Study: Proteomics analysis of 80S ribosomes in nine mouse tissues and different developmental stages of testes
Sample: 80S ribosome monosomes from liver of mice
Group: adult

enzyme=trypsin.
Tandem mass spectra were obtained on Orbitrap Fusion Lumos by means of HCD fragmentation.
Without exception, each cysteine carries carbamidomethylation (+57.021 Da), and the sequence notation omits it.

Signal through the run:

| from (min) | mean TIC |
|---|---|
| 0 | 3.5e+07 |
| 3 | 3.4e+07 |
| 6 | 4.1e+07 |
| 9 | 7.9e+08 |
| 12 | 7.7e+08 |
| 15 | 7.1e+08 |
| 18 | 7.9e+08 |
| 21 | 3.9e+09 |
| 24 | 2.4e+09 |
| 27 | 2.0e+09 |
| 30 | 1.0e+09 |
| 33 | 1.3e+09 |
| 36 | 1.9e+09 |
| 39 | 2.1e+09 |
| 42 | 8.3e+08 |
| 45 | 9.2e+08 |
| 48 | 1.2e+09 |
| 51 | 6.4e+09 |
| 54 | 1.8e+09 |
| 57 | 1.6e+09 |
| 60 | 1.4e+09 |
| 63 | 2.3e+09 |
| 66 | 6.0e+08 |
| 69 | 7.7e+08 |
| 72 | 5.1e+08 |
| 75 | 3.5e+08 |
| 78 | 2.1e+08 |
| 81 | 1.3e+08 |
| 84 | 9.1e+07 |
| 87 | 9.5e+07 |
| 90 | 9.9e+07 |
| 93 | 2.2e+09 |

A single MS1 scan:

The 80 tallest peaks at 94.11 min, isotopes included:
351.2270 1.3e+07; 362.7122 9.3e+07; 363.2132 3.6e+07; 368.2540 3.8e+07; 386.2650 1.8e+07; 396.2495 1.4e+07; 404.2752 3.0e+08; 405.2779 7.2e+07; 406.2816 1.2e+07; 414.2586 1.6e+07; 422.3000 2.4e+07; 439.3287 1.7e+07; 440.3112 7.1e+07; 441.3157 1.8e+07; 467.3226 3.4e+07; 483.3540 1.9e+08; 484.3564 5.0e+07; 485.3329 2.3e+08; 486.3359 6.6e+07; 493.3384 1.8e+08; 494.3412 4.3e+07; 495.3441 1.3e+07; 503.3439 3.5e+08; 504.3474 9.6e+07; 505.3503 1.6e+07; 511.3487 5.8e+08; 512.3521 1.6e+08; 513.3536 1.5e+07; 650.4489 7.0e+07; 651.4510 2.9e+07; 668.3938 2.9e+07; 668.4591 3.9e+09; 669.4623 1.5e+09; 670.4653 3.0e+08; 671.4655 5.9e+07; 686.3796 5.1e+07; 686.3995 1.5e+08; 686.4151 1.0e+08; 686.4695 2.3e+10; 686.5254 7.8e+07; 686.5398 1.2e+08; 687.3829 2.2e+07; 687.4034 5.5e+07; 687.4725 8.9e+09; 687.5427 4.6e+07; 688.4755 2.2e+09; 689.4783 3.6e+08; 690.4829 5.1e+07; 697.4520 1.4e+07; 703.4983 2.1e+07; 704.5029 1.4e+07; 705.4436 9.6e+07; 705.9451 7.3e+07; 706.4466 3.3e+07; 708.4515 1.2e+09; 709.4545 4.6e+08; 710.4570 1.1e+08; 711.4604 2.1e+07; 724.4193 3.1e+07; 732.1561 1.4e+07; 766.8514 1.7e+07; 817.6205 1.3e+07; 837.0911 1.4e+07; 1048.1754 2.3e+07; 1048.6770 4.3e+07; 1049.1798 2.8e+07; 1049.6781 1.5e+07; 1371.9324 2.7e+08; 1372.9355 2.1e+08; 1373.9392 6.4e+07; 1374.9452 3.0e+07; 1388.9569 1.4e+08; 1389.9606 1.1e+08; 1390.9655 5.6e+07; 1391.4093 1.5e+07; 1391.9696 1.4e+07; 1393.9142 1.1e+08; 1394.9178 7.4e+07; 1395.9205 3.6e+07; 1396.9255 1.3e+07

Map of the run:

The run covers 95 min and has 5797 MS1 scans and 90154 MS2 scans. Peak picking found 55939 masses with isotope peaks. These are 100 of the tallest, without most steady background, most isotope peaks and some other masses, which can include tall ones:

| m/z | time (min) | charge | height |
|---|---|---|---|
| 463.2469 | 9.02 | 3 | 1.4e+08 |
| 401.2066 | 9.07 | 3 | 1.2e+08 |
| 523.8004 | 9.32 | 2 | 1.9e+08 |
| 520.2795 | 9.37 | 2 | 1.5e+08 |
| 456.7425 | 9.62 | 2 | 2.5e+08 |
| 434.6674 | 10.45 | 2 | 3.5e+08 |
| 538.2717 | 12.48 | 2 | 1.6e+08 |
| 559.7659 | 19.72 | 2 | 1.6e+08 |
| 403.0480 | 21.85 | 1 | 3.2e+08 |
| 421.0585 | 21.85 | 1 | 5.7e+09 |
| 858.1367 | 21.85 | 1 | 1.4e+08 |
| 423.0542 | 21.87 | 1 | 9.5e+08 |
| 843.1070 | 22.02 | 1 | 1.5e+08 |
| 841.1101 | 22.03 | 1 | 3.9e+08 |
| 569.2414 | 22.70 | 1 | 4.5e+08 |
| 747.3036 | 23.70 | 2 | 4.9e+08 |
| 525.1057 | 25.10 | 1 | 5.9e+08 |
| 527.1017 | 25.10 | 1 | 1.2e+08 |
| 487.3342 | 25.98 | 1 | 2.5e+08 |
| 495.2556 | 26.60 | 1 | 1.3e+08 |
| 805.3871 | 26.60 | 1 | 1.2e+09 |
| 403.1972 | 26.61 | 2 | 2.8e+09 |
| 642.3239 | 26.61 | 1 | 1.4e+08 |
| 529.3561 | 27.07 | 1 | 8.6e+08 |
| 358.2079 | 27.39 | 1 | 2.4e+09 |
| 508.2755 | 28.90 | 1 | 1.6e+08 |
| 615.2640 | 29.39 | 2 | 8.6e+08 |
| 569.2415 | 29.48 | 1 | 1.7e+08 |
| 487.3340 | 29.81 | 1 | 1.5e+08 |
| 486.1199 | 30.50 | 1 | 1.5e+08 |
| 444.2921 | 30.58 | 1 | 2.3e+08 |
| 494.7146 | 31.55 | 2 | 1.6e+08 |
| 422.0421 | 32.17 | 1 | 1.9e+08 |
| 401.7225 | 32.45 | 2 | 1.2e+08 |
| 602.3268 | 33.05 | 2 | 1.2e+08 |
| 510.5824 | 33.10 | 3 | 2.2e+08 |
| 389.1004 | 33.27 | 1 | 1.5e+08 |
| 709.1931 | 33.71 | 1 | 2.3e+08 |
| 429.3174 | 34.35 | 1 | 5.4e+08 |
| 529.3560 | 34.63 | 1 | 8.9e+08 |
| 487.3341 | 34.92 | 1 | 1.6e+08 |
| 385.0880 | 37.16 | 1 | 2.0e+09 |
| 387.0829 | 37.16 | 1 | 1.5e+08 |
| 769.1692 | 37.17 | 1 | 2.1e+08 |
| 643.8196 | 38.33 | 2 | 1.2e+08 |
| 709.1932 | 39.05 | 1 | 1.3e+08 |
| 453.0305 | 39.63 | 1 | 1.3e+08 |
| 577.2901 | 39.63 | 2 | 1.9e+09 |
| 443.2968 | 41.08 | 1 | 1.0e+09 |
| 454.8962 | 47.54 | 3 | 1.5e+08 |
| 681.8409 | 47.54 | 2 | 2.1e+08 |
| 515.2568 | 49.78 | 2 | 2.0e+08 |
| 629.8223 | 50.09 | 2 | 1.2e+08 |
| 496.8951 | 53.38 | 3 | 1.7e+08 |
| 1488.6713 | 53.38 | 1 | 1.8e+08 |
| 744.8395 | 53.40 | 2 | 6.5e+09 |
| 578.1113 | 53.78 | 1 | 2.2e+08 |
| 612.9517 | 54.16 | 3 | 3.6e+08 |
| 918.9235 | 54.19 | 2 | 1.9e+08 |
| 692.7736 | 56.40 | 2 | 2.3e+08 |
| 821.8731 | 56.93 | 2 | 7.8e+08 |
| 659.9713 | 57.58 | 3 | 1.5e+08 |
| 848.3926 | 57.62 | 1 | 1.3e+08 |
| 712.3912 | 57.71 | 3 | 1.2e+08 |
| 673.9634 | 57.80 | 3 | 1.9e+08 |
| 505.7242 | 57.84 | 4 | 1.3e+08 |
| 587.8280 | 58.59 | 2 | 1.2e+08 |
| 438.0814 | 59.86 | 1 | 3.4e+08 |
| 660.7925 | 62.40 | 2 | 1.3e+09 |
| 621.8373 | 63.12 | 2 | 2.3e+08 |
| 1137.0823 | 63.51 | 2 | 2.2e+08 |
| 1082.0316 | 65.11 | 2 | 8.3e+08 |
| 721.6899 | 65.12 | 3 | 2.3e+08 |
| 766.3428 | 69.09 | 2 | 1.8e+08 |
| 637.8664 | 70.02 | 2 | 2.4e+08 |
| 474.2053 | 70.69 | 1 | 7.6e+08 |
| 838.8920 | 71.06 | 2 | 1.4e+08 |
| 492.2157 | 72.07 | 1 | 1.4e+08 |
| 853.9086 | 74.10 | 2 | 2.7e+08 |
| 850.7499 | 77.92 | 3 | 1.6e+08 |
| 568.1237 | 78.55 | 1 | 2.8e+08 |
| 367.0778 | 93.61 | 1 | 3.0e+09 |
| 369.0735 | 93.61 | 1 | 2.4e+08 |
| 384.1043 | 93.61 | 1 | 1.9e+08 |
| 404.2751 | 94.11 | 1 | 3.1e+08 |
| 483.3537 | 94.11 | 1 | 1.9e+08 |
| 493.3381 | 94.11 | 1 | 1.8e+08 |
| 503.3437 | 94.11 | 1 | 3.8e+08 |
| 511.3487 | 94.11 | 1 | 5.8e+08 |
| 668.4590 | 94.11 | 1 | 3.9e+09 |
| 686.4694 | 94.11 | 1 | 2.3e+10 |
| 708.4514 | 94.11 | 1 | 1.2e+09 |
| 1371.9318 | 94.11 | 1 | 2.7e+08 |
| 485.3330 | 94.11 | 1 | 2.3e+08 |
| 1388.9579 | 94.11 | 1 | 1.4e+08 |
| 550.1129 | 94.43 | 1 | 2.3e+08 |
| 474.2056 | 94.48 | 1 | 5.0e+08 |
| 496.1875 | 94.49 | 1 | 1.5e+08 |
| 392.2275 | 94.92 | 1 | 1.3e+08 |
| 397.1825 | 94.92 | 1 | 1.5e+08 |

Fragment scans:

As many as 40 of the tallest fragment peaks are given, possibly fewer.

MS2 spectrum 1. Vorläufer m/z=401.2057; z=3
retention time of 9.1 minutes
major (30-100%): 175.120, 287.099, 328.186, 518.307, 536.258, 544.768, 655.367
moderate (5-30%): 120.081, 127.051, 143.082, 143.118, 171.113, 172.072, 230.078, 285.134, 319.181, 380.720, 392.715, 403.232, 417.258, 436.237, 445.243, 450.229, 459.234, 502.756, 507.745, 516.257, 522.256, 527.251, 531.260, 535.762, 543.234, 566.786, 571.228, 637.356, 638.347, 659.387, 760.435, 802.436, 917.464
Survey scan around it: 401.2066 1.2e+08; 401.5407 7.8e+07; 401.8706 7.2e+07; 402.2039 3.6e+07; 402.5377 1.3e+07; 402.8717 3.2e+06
Proposed peptide: LGNDFHTNKR
Probability correct: 99%
Annotation:
  175.120 y1
  417.258 y3
  518.307 y4
  655.367 y5
  328.186 y5++
  802.436 y6
  917.464 y7
  459.234 y7++
  516.257 y8++
  544.768 y9++
  171.113 b2
  637.356 y5-H2O
  319.181 y5-H2O++
  392.715 y6-H2O++
  450.229 y7-H2O++
  507.745 y8-NH3++
  535.762 y9-H2O++
  536.258 y9-NH3++
  143.118 a2
  172.072 int GN
  230.078 int ND
  285.134 int FH
  287.099 int GND
  120.081 immonium F

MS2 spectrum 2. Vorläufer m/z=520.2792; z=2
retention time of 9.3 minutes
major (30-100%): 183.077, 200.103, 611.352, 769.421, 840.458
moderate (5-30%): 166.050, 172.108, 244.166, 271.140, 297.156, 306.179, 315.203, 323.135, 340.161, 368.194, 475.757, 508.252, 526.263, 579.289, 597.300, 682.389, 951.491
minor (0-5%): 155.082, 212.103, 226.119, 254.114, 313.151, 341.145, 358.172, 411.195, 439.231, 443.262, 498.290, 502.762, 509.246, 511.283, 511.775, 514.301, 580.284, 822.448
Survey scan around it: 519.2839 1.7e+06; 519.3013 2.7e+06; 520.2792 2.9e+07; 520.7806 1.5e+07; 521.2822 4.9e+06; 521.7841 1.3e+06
Proposed peptide: AQASAPAQAPK
Probability correct: 99%
Annotation:
  244.166 y2
  315.203 y3
  443.262 y4
  514.301 y5
  611.352 y6
  306.179 y6++
  682.389 y7
  769.421 y8
  840.458 y9
  200.103 b2
  271.140 b3
  358.172 b4
  526.263 b6
  597.300 b7
  822.448 y9-H2O
  951.491 y10-NH3
  475.757 y10-H2O++
  183.077 b2-NH3
  254.114 b3-NH3
  340.161 b4-H2O
  341.145 b4-NH3
  411.195 b5-H2O
  508.252 b6-H2O
  579.289 b7-H2O
  172.108 a2
  297.156 int PAQ
  368.194 int APAQ

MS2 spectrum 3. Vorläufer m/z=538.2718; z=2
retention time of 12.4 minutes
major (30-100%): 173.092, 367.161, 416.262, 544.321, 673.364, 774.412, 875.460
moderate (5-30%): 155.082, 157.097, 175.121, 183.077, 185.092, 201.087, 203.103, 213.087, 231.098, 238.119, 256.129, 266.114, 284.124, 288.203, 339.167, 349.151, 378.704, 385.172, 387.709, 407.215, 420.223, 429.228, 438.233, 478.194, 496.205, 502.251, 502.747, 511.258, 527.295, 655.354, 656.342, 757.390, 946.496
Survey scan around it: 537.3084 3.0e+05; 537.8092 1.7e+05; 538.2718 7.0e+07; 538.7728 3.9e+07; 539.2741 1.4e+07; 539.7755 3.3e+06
Proposed peptide: EATTEQQLR
Probability correct: 99%
Annotation:
  175.121 y1
  288.203 y2
  416.262 y3
  544.321 y4
  673.364 y5
  774.412 y6
  387.709 y6++
  875.460 y7
  438.233 y7++
  946.496 y8
  201.087 b2
  527.295 y4-NH3
  655.354 y5-H2O
  656.342 y5-NH3
  757.390 y6-NH3
  378.704 y6-H2O++
  429.228 y7-H2O++
  183.077 b2-H2O
  284.124 b3-H2O
  385.172 b4-H2O
  173.092 a2
  185.092 int TT-H2O
  203.103 int TT
  213.087 int TE-H2O
  231.098 int TE

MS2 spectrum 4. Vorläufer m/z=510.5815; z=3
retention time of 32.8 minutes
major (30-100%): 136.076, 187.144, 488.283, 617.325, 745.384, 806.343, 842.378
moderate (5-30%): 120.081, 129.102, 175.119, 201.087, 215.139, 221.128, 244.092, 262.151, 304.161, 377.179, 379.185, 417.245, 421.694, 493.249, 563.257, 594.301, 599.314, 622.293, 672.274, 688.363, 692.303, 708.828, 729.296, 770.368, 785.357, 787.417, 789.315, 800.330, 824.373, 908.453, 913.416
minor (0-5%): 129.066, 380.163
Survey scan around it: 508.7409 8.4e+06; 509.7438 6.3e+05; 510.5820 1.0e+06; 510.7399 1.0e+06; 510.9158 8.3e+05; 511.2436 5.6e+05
Proposed peptide: IGGHGAEYGAEALER
Probability correct: 98%
Annotation:
  175.119 y1
  304.161 y2
  417.245 y3
  488.283 y4
  617.325 y5
  688.363 y6
  745.384 y7
  908.453 y8
  708.828 y14++
  493.249 b6
  622.293 b7
  785.357 b8
  842.378 b9
  421.694 b9++
  913.416 b10
  599.314 y5-H2O
  824.373 b9-H2O
  594.301 a7
  129.066 int GA
  201.087 int AE
  136.076 immonium Y

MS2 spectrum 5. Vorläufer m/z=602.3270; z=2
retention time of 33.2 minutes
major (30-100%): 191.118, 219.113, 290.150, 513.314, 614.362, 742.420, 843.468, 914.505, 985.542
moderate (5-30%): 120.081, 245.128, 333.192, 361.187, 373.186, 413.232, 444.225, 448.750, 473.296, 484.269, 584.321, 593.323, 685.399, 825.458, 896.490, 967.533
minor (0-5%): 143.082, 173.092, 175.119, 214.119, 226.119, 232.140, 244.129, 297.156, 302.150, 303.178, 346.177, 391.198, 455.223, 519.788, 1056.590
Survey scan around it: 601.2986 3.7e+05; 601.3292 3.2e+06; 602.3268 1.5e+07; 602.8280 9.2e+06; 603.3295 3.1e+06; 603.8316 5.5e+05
Proposed peptide: FAAATGATPIAGR
Probability correct: 99%
Annotation:
  175.119 y1
  232.140 y2
  303.178 y3
  513.314 y5
  614.362 y6
  685.399 y7
  742.420 y8
  843.468 y9
  914.505 y10
  985.542 y11
  219.113 b2
  290.150 b3
  361.187 b4
  825.458 y9-H2O
  413.232 y9-H2O++
  896.490 y10-H2O
  448.750 y10-H2O++
  967.533 y11-H2O
  484.269 y11-H2O++
  519.788 y12-H2O++
  444.225 b5-H2O
  191.118 a2
  333.192 a4
  593.323 precursor-H2O++
  143.082 int AA
  173.092 int AT
  214.119 int AAA
  226.119 int AAT-H2O
  244.129 int AAT
  120.081 immonium F

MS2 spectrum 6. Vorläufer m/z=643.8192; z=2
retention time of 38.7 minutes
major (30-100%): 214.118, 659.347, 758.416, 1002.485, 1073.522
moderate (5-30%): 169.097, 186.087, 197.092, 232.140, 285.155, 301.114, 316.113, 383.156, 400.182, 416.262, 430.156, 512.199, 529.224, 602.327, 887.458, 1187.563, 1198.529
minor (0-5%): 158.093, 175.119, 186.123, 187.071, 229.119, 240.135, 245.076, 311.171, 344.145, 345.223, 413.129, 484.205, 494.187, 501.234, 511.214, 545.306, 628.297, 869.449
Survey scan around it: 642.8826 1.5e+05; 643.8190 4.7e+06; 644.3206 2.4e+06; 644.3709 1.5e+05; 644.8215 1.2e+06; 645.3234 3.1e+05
Proposed peptide: VNADEVGGEALGR
Probability correct: 99%
Annotation:
  175.119 y1
  232.140 y2
  345.223 y3
  416.262 y4
  545.306 y5
  602.327 y6
  659.347 y7
  758.416 y8
  887.458 y9
  1002.485 y10
  1073.522 y11
  1187.563 y12
  214.118 b2
  285.155 b3
  400.182 b4
  529.224 b5
  628.297 b6
  158.093 y1-NH3
  869.449 y9-H2O
  197.092 b2-NH3
  383.156 b4-NH3
  511.214 b5-H2O
  512.199 b5-NH3
  186.123 a2
  501.234 a5
  186.087 int NA
  187.071 int AD
  229.119 int EV
  245.076 int DE
  301.114 int NAD
  316.113 int ADE
  344.145 int DEV
  430.156 int NADE

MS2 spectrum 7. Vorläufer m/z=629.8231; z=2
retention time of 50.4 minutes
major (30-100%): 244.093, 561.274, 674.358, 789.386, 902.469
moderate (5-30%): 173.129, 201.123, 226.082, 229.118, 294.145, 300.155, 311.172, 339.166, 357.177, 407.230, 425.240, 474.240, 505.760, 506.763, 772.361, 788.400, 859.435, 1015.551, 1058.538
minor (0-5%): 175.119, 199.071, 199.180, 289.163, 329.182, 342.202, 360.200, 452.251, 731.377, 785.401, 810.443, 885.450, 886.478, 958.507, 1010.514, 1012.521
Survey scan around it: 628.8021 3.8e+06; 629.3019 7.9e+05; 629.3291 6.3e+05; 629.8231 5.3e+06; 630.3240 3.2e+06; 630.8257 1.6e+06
Proposed peptide: ENIIDLSNANR
Probability correct: 99%
Annotation:
  175.119 y1
  289.163 y2
  360.200 y3
  474.240 y4
  561.274 y5
  674.358 y6
  789.386 y7
  902.469 y8
  1015.551 y9
  244.093 b2
  357.177 b3
  785.401 b7
  772.361 y7-NH3
  885.450 y8-NH3
  226.082 b2-H2O
  339.166 b3-H2O
  452.251 b4-H2O
  329.182 a3
  173.129 int LS-CO
  201.123 int LS
  342.202 int IID
Probable second peptide in the scan: DLAVAGPEMQVK, charge 2, m/z 629.33; its peaks: b2 229.118, b3 300.155, y6 731.377, y7 788.400, y8 859.435, y9 958.507

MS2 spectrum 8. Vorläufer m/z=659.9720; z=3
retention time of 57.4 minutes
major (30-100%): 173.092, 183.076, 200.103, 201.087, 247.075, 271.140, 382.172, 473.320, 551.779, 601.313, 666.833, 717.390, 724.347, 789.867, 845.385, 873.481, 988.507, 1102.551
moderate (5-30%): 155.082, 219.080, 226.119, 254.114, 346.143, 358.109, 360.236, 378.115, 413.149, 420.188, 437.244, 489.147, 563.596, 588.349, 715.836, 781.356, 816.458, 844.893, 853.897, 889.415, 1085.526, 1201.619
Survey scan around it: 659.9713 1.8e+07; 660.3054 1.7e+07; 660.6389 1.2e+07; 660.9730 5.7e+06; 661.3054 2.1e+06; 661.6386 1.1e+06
Proposed peptide: EAAQMDMVNDGVEDLRGK
Probability correct: 99%
Annotation:
  360.236 y3
  473.320 y4
  588.349 y5
  717.390 y6
  816.458 y7
  873.481 y8
  437.244 y8++
  988.507 y9
  1102.551 y10
  551.779 y10++
  1201.619 y11
  601.313 y11++
  666.833 y12++
  724.347 y13++
  789.867 y14++
  853.897 y15++
  889.415 y16++
  201.087 b2
  1085.526 y10-NH3
  715.836 y13-NH3++
  781.356 y14-NH3++
  844.893 y15-H2O++
  845.385 y15-NH3++
  183.076 b2-H2O
  254.114 b3-H2O
  382.172 b4-H2O
  173.092 a2
  200.103 int AQ
  219.080 int MD-CO
  247.075 int MD
  271.140 int AAQ
  346.143 int DMV
  378.115 int MDM

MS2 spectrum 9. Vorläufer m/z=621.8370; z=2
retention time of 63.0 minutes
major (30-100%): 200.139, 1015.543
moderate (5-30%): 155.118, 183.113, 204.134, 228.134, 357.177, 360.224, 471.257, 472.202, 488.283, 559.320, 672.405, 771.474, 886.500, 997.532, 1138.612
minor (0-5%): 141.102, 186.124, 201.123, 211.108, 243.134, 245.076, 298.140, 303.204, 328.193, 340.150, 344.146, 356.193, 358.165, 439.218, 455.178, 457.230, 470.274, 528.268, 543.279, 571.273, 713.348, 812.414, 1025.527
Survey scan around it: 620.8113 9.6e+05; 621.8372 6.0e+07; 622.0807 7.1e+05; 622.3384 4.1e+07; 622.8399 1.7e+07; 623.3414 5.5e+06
Proposed peptide: NIEDVIAQGVGK
Probability correct: 99%
Annotation:
  204.134 y2
  303.204 y3
  360.224 y4
  488.283 y5
  559.320 y6
  672.405 y7
  771.474 y8
  886.500 y9
  1015.543 y10
  228.134 b2
  357.177 b3
  472.202 b4
  571.273 b5
  186.124 y2-H2O
  471.257 y5-NH3
  328.193 y7-NH3++
  997.532 y10-H2O
  211.108 b2-NH3
  340.150 b3-NH3
  455.178 b4-NH3
  200.139 a2
  543.279 a5
  243.134 int IE
  245.076 int ED
  344.146 int EDV
  356.193 int AQGV
  457.230 int IEDV

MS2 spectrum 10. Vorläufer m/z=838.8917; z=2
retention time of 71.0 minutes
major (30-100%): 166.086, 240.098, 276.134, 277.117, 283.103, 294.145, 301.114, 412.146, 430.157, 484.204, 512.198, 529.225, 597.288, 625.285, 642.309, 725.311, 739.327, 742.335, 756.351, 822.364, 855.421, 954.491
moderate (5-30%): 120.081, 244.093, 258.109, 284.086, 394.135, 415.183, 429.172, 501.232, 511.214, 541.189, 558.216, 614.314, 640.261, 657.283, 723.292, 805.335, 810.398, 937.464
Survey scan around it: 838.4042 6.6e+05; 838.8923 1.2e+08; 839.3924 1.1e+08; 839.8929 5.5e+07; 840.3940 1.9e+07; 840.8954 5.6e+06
Proposed peptide: LGEDNINVVEGNEQF
Probability correct: 99%
Annotation:
  166.086 y1
  294.145 y2
  723.292 y6
  822.364 y7
  415.183 b4
  529.225 b5
  642.309 b6
  756.351 b7
  855.421 b8
  954.491 b9
  276.134 y2-H2O
  277.117 y2-NH3
  805.335 y7-NH3
  511.214 b5-H2O
  512.198 b5-NH3
  625.285 b6-NH3
  739.327 b7-NH3
  937.464 b9-NH3
  501.232 a5
  614.314 a6
  240.098 int EQ-H2O
  244.093 int NE
  258.109 int EQ
  283.103 int EGN-H2O
  301.114 int EGN
  429.172 int GNEQ
  430.157 int EGNE
  120.081 immonium F

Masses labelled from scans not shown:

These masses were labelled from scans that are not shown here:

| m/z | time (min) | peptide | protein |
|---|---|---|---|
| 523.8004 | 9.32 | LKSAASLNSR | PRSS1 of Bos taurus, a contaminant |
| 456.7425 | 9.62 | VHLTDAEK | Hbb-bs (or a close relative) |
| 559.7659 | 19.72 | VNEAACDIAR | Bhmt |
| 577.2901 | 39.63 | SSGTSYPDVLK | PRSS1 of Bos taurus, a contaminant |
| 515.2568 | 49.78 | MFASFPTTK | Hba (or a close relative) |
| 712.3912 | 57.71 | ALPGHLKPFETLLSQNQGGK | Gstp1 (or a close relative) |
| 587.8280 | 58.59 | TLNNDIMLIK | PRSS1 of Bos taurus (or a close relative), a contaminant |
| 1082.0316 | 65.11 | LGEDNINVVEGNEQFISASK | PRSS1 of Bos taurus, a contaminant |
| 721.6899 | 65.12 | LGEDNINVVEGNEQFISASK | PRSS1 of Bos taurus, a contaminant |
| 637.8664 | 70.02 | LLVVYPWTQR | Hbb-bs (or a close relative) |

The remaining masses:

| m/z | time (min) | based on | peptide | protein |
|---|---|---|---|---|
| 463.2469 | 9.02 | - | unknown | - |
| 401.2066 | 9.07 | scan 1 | LGNDFHTNKR | Rps17 |
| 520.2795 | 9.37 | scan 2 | AQASAPAQAPK | Rpl29 |
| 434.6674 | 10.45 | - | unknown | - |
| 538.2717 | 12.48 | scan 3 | EATTEQQLR | Bhmt |
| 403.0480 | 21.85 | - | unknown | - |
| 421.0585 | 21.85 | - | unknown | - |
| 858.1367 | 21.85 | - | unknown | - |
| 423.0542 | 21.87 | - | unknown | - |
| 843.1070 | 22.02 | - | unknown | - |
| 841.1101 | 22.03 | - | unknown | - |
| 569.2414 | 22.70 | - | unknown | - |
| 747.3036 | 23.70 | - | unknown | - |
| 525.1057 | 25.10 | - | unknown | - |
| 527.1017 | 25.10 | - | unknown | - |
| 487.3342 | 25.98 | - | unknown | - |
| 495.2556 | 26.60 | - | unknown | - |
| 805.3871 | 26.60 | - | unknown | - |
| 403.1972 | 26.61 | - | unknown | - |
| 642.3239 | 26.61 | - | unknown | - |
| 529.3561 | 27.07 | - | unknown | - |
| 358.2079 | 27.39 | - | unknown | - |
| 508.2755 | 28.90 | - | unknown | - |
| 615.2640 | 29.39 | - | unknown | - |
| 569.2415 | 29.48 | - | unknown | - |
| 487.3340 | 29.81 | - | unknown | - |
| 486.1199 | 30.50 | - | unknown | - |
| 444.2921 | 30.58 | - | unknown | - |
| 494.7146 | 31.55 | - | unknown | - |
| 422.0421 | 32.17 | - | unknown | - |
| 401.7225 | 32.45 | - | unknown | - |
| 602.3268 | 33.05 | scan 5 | FAAATGATPIAGR | Rpsa |
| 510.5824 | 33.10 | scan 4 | IGGHGAEYGAEALER | Hba (or a close relative) |
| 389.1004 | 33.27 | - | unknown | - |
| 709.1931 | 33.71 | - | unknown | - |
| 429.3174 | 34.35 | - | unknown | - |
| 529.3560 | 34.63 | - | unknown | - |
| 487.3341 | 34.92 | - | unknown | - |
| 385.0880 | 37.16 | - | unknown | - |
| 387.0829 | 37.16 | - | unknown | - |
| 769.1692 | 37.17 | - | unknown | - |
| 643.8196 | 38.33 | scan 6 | VNADEVGGEALGR | Hbb-bs |
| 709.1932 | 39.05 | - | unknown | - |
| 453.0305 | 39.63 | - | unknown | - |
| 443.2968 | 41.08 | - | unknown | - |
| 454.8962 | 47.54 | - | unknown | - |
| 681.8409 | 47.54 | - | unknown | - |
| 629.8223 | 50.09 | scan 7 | ENIIDLSNANR | Mup17 (or a close relative) |
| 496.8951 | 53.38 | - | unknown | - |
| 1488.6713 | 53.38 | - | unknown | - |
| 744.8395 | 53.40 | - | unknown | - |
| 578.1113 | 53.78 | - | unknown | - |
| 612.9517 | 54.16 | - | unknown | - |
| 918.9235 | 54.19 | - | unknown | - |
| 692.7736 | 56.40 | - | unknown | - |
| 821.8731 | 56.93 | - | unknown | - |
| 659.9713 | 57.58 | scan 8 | EAAQMDMVNDGVEDLRGK | Gstp1 |
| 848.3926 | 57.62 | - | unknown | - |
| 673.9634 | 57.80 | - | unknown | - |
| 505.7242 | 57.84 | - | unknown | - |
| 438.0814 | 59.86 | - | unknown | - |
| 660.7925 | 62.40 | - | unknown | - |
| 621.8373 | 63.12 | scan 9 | NIEDVIAQGVGK | Rplp2 |
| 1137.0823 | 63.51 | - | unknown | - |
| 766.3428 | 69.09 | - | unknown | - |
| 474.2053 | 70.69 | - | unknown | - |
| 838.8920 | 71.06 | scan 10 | LGEDNINVVEGNEQF | PRSS1 of Bos taurus, a contaminant |
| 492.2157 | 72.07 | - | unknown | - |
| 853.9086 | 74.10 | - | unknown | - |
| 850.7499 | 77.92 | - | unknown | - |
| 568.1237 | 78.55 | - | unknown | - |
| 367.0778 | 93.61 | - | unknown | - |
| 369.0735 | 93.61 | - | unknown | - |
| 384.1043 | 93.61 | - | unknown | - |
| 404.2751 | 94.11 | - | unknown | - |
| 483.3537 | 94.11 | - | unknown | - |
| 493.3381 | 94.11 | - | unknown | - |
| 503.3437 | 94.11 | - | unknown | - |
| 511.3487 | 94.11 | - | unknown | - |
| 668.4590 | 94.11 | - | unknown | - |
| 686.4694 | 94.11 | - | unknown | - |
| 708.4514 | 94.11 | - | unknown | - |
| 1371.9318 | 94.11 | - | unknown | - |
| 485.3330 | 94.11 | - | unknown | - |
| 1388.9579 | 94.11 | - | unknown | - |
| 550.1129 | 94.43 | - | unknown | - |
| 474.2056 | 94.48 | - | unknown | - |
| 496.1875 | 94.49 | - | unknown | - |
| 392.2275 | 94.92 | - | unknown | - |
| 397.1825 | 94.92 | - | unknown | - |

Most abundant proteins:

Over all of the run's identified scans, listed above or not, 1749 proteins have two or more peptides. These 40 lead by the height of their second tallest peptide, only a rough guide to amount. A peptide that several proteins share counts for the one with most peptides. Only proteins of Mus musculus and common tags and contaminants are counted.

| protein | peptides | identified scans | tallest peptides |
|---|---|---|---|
| Serine protease 1 (PRSS1, P00760, Bos taurus), a common contaminant | 38 | 113 | 1.9e+09 1.5e+09 8.3e+08 |
| Beta-globin (Hbb-bs, A8DUK4) | 31 | 73 | 2.5e+08 2.4e+08 1.2e+08 |
| Hemoglobin subunit alpha (Hba, P01942) | 15 | 39 | 2.2e+08 2.0e+08 9.7e+07 |
| Betaine--homocysteine S-methyltransferase 1 (Bhmt, O35490) | 42 | 139 | 1.6e+08 1.6e+08 7.5e+07 |
| Glutathione S-transferase P 1 (Gstp1, P19157) | 19 | 74 | 1.5e+08 1.2e+08 7.2e+07 |
| Large ribosomal subunit protein uL4 (Rpl4, Q9D8E6) | 50 | 108 | 9.1e+07 8.5e+07 6.1e+07 |
| Small ribosomal subunit protein eS19 (Rps19, Q9CZX8) | 22 | 49 | 9.5e+07 8.2e+07 5.9e+07 |
| Large ribosomal subunit protein eL8 (Rpl7a, P12970) | 34 | 68 | 1.1e+08 8.1e+07 5.1e+07 |
| Small ribosomal subunit protein eS1 (Rps3a, P97351) | 56 | 113 | 1.0e+08 7.6e+07 7.3e+07 |
| Large ribosomal subunit protein eL13 (Rpl13, P47963) | 23 | 42 | 8.1e+07 7.3e+07 6.0e+07 |
| Large ribosomal subunit protein uL10 (Rplp0, P14869) | 18 | 40 | 9.0e+07 6.4e+07 4.7e+07 |
| Large ribosomal subunit protein eL15 (Rpl15, Q9CZM2) | 17 | 33 | 7.2e+07 6.4e+07 5.3e+07 |
| Large ribosomal subunit protein eL29 (Rpl29, P47915) | 17 | 30 | 1.5e+08 6.3e+07 3.3e+07 |
| Small ribosomal subunit protein RACK1 (Rack1, P68040) | 28 | 61 | 6.2e+07 6.2e+07 5.5e+07 |
| Large ribosomal subunit protein uL5 (Rpl11, Q9CXW4) | 19 | 35 | 8.1e+07 6.1e+07 3.7e+07 |
| Large ribosomal subunit protein eL21 (Rpl21, O09167) | 18 | 35 | 6.1e+07 6.0e+07 4.4e+07 |
| Large ribosomal subunit protein eL30 (Rpl30, P62889) | 15 | 39 | 1.0e+08 5.9e+07 5.1e+07 |
| Large ribosomal subunit protein uL23 (Rpl23a, P62751) | 21 | 35 | 9.6e+07 5.9e+07 3.5e+07 |
| Large ribosomal subunit protein P2 (Rplp2, P99027) | 15 | 32 | 2.3e+08 5.9e+07 5.6e+07 |
| Small ribosomal subunit protein eS6 (Rps6, P62754) | 25 | 46 | 9.8e+07 5.8e+07 5.2e+07 |
| Fructose-bisphosphate aldolase B (Aldob, Q91Y97) | 35 | 83 | 6.2e+07 5.7e+07 4.2e+07 |
| Large ribosomal subunit protein uL3 (Rpl3, P27659) | 49 | 94 | 6.8e+07 5.6e+07 3.8e+07 |
| Small ribosomal subunit protein eS8 (Rps8, P62242) | 25 | 46 | 1.0e+08 5.6e+07 5.0e+07 |
| Large ribosomal subunit protein uL30 (Rpl7, P14148) | 35 | 77 | 7.0e+07 5.4e+07 4.2e+07 |
| Large ribosomal subunit protein uL14 (Rpl23, P62830) | 13 | 39 | 7.0e+07 5.4e+07 5.4e+07 |
| Large ribosomal subunit protein eL24 (Rpl24, Q8BP67) | 16 | 34 | 6.6e+07 5.4e+07 5.4e+07 |
| Large ribosomal subunit protein eL22 (Rpl22, P67984) | 12 | 20 | 7.2e+07 5.4e+07 2.9e+07 |
| Large ribosomal subunit protein eL34 (Rpl34, Q9D1R9) | 12 | 23 | 6.4e+07 5.3e+07 4.3e+07 |
| Phosphoglycerate mutase 1 (Pgam1, Q9DBJ1) | 14 | 16 | 9.2e+07 5.3e+07 4.0e+06 |
| Small ribosomal subunit protein eS4 (Rps4x, P62702) | 29 | 61 | 5.6e+07 5.2e+07 3.3e+07 |
| Large ribosomal subunit protein uL11 (Rpl12, P35979) | 11 | 29 | 7.6e+07 5.2e+07 4.4e+07 |
| Small ribosomal subunit protein uS3 (Rps3, P62908) | 37 | 90 | 6.1e+07 5.1e+07 4.2e+07 |
| Small ribosomal subunit protein uS17 (Rps11, P62281) | 28 | 57 | 6.2e+07 5.1e+07 3.6e+07 |
| Large ribosomal subunit protein eL6 (Rpl6, P47911) | 27 | 56 | 6.8e+07 5.1e+07 3.6e+07 |
| Small ribosomal subunit protein uS2 (Rpsa, P14206) | 14 | 38 | 1.2e+08 5.1e+07 4.8e+07 |
| Small ribosomal subunit protein uS13 (Rps18, P62270) | 24 | 51 | 5.7e+07 4.9e+07 4.7e+07 |
| Large ribosomal subunit protein uL18 (Rpl5, P47962) | 39 | 85 | 6.2e+07 4.8e+07 3.6e+07 |
| Small ribosomal subunit protein uS9 (Rps16, P14131) | 19 | 54 | 5.2e+07 4.8e+07 3.7e+07 |
| Large ribosomal subunit protein uL24 (Rpl26, P61255) | 23 | 53 | 4.8e+07 4.8e+07 4.2e+07 |
| Cytochrome b5 (Cyb5a, P56395) | 19 | 37 | 6.4e+07 4.8e+07 4.5e+07 |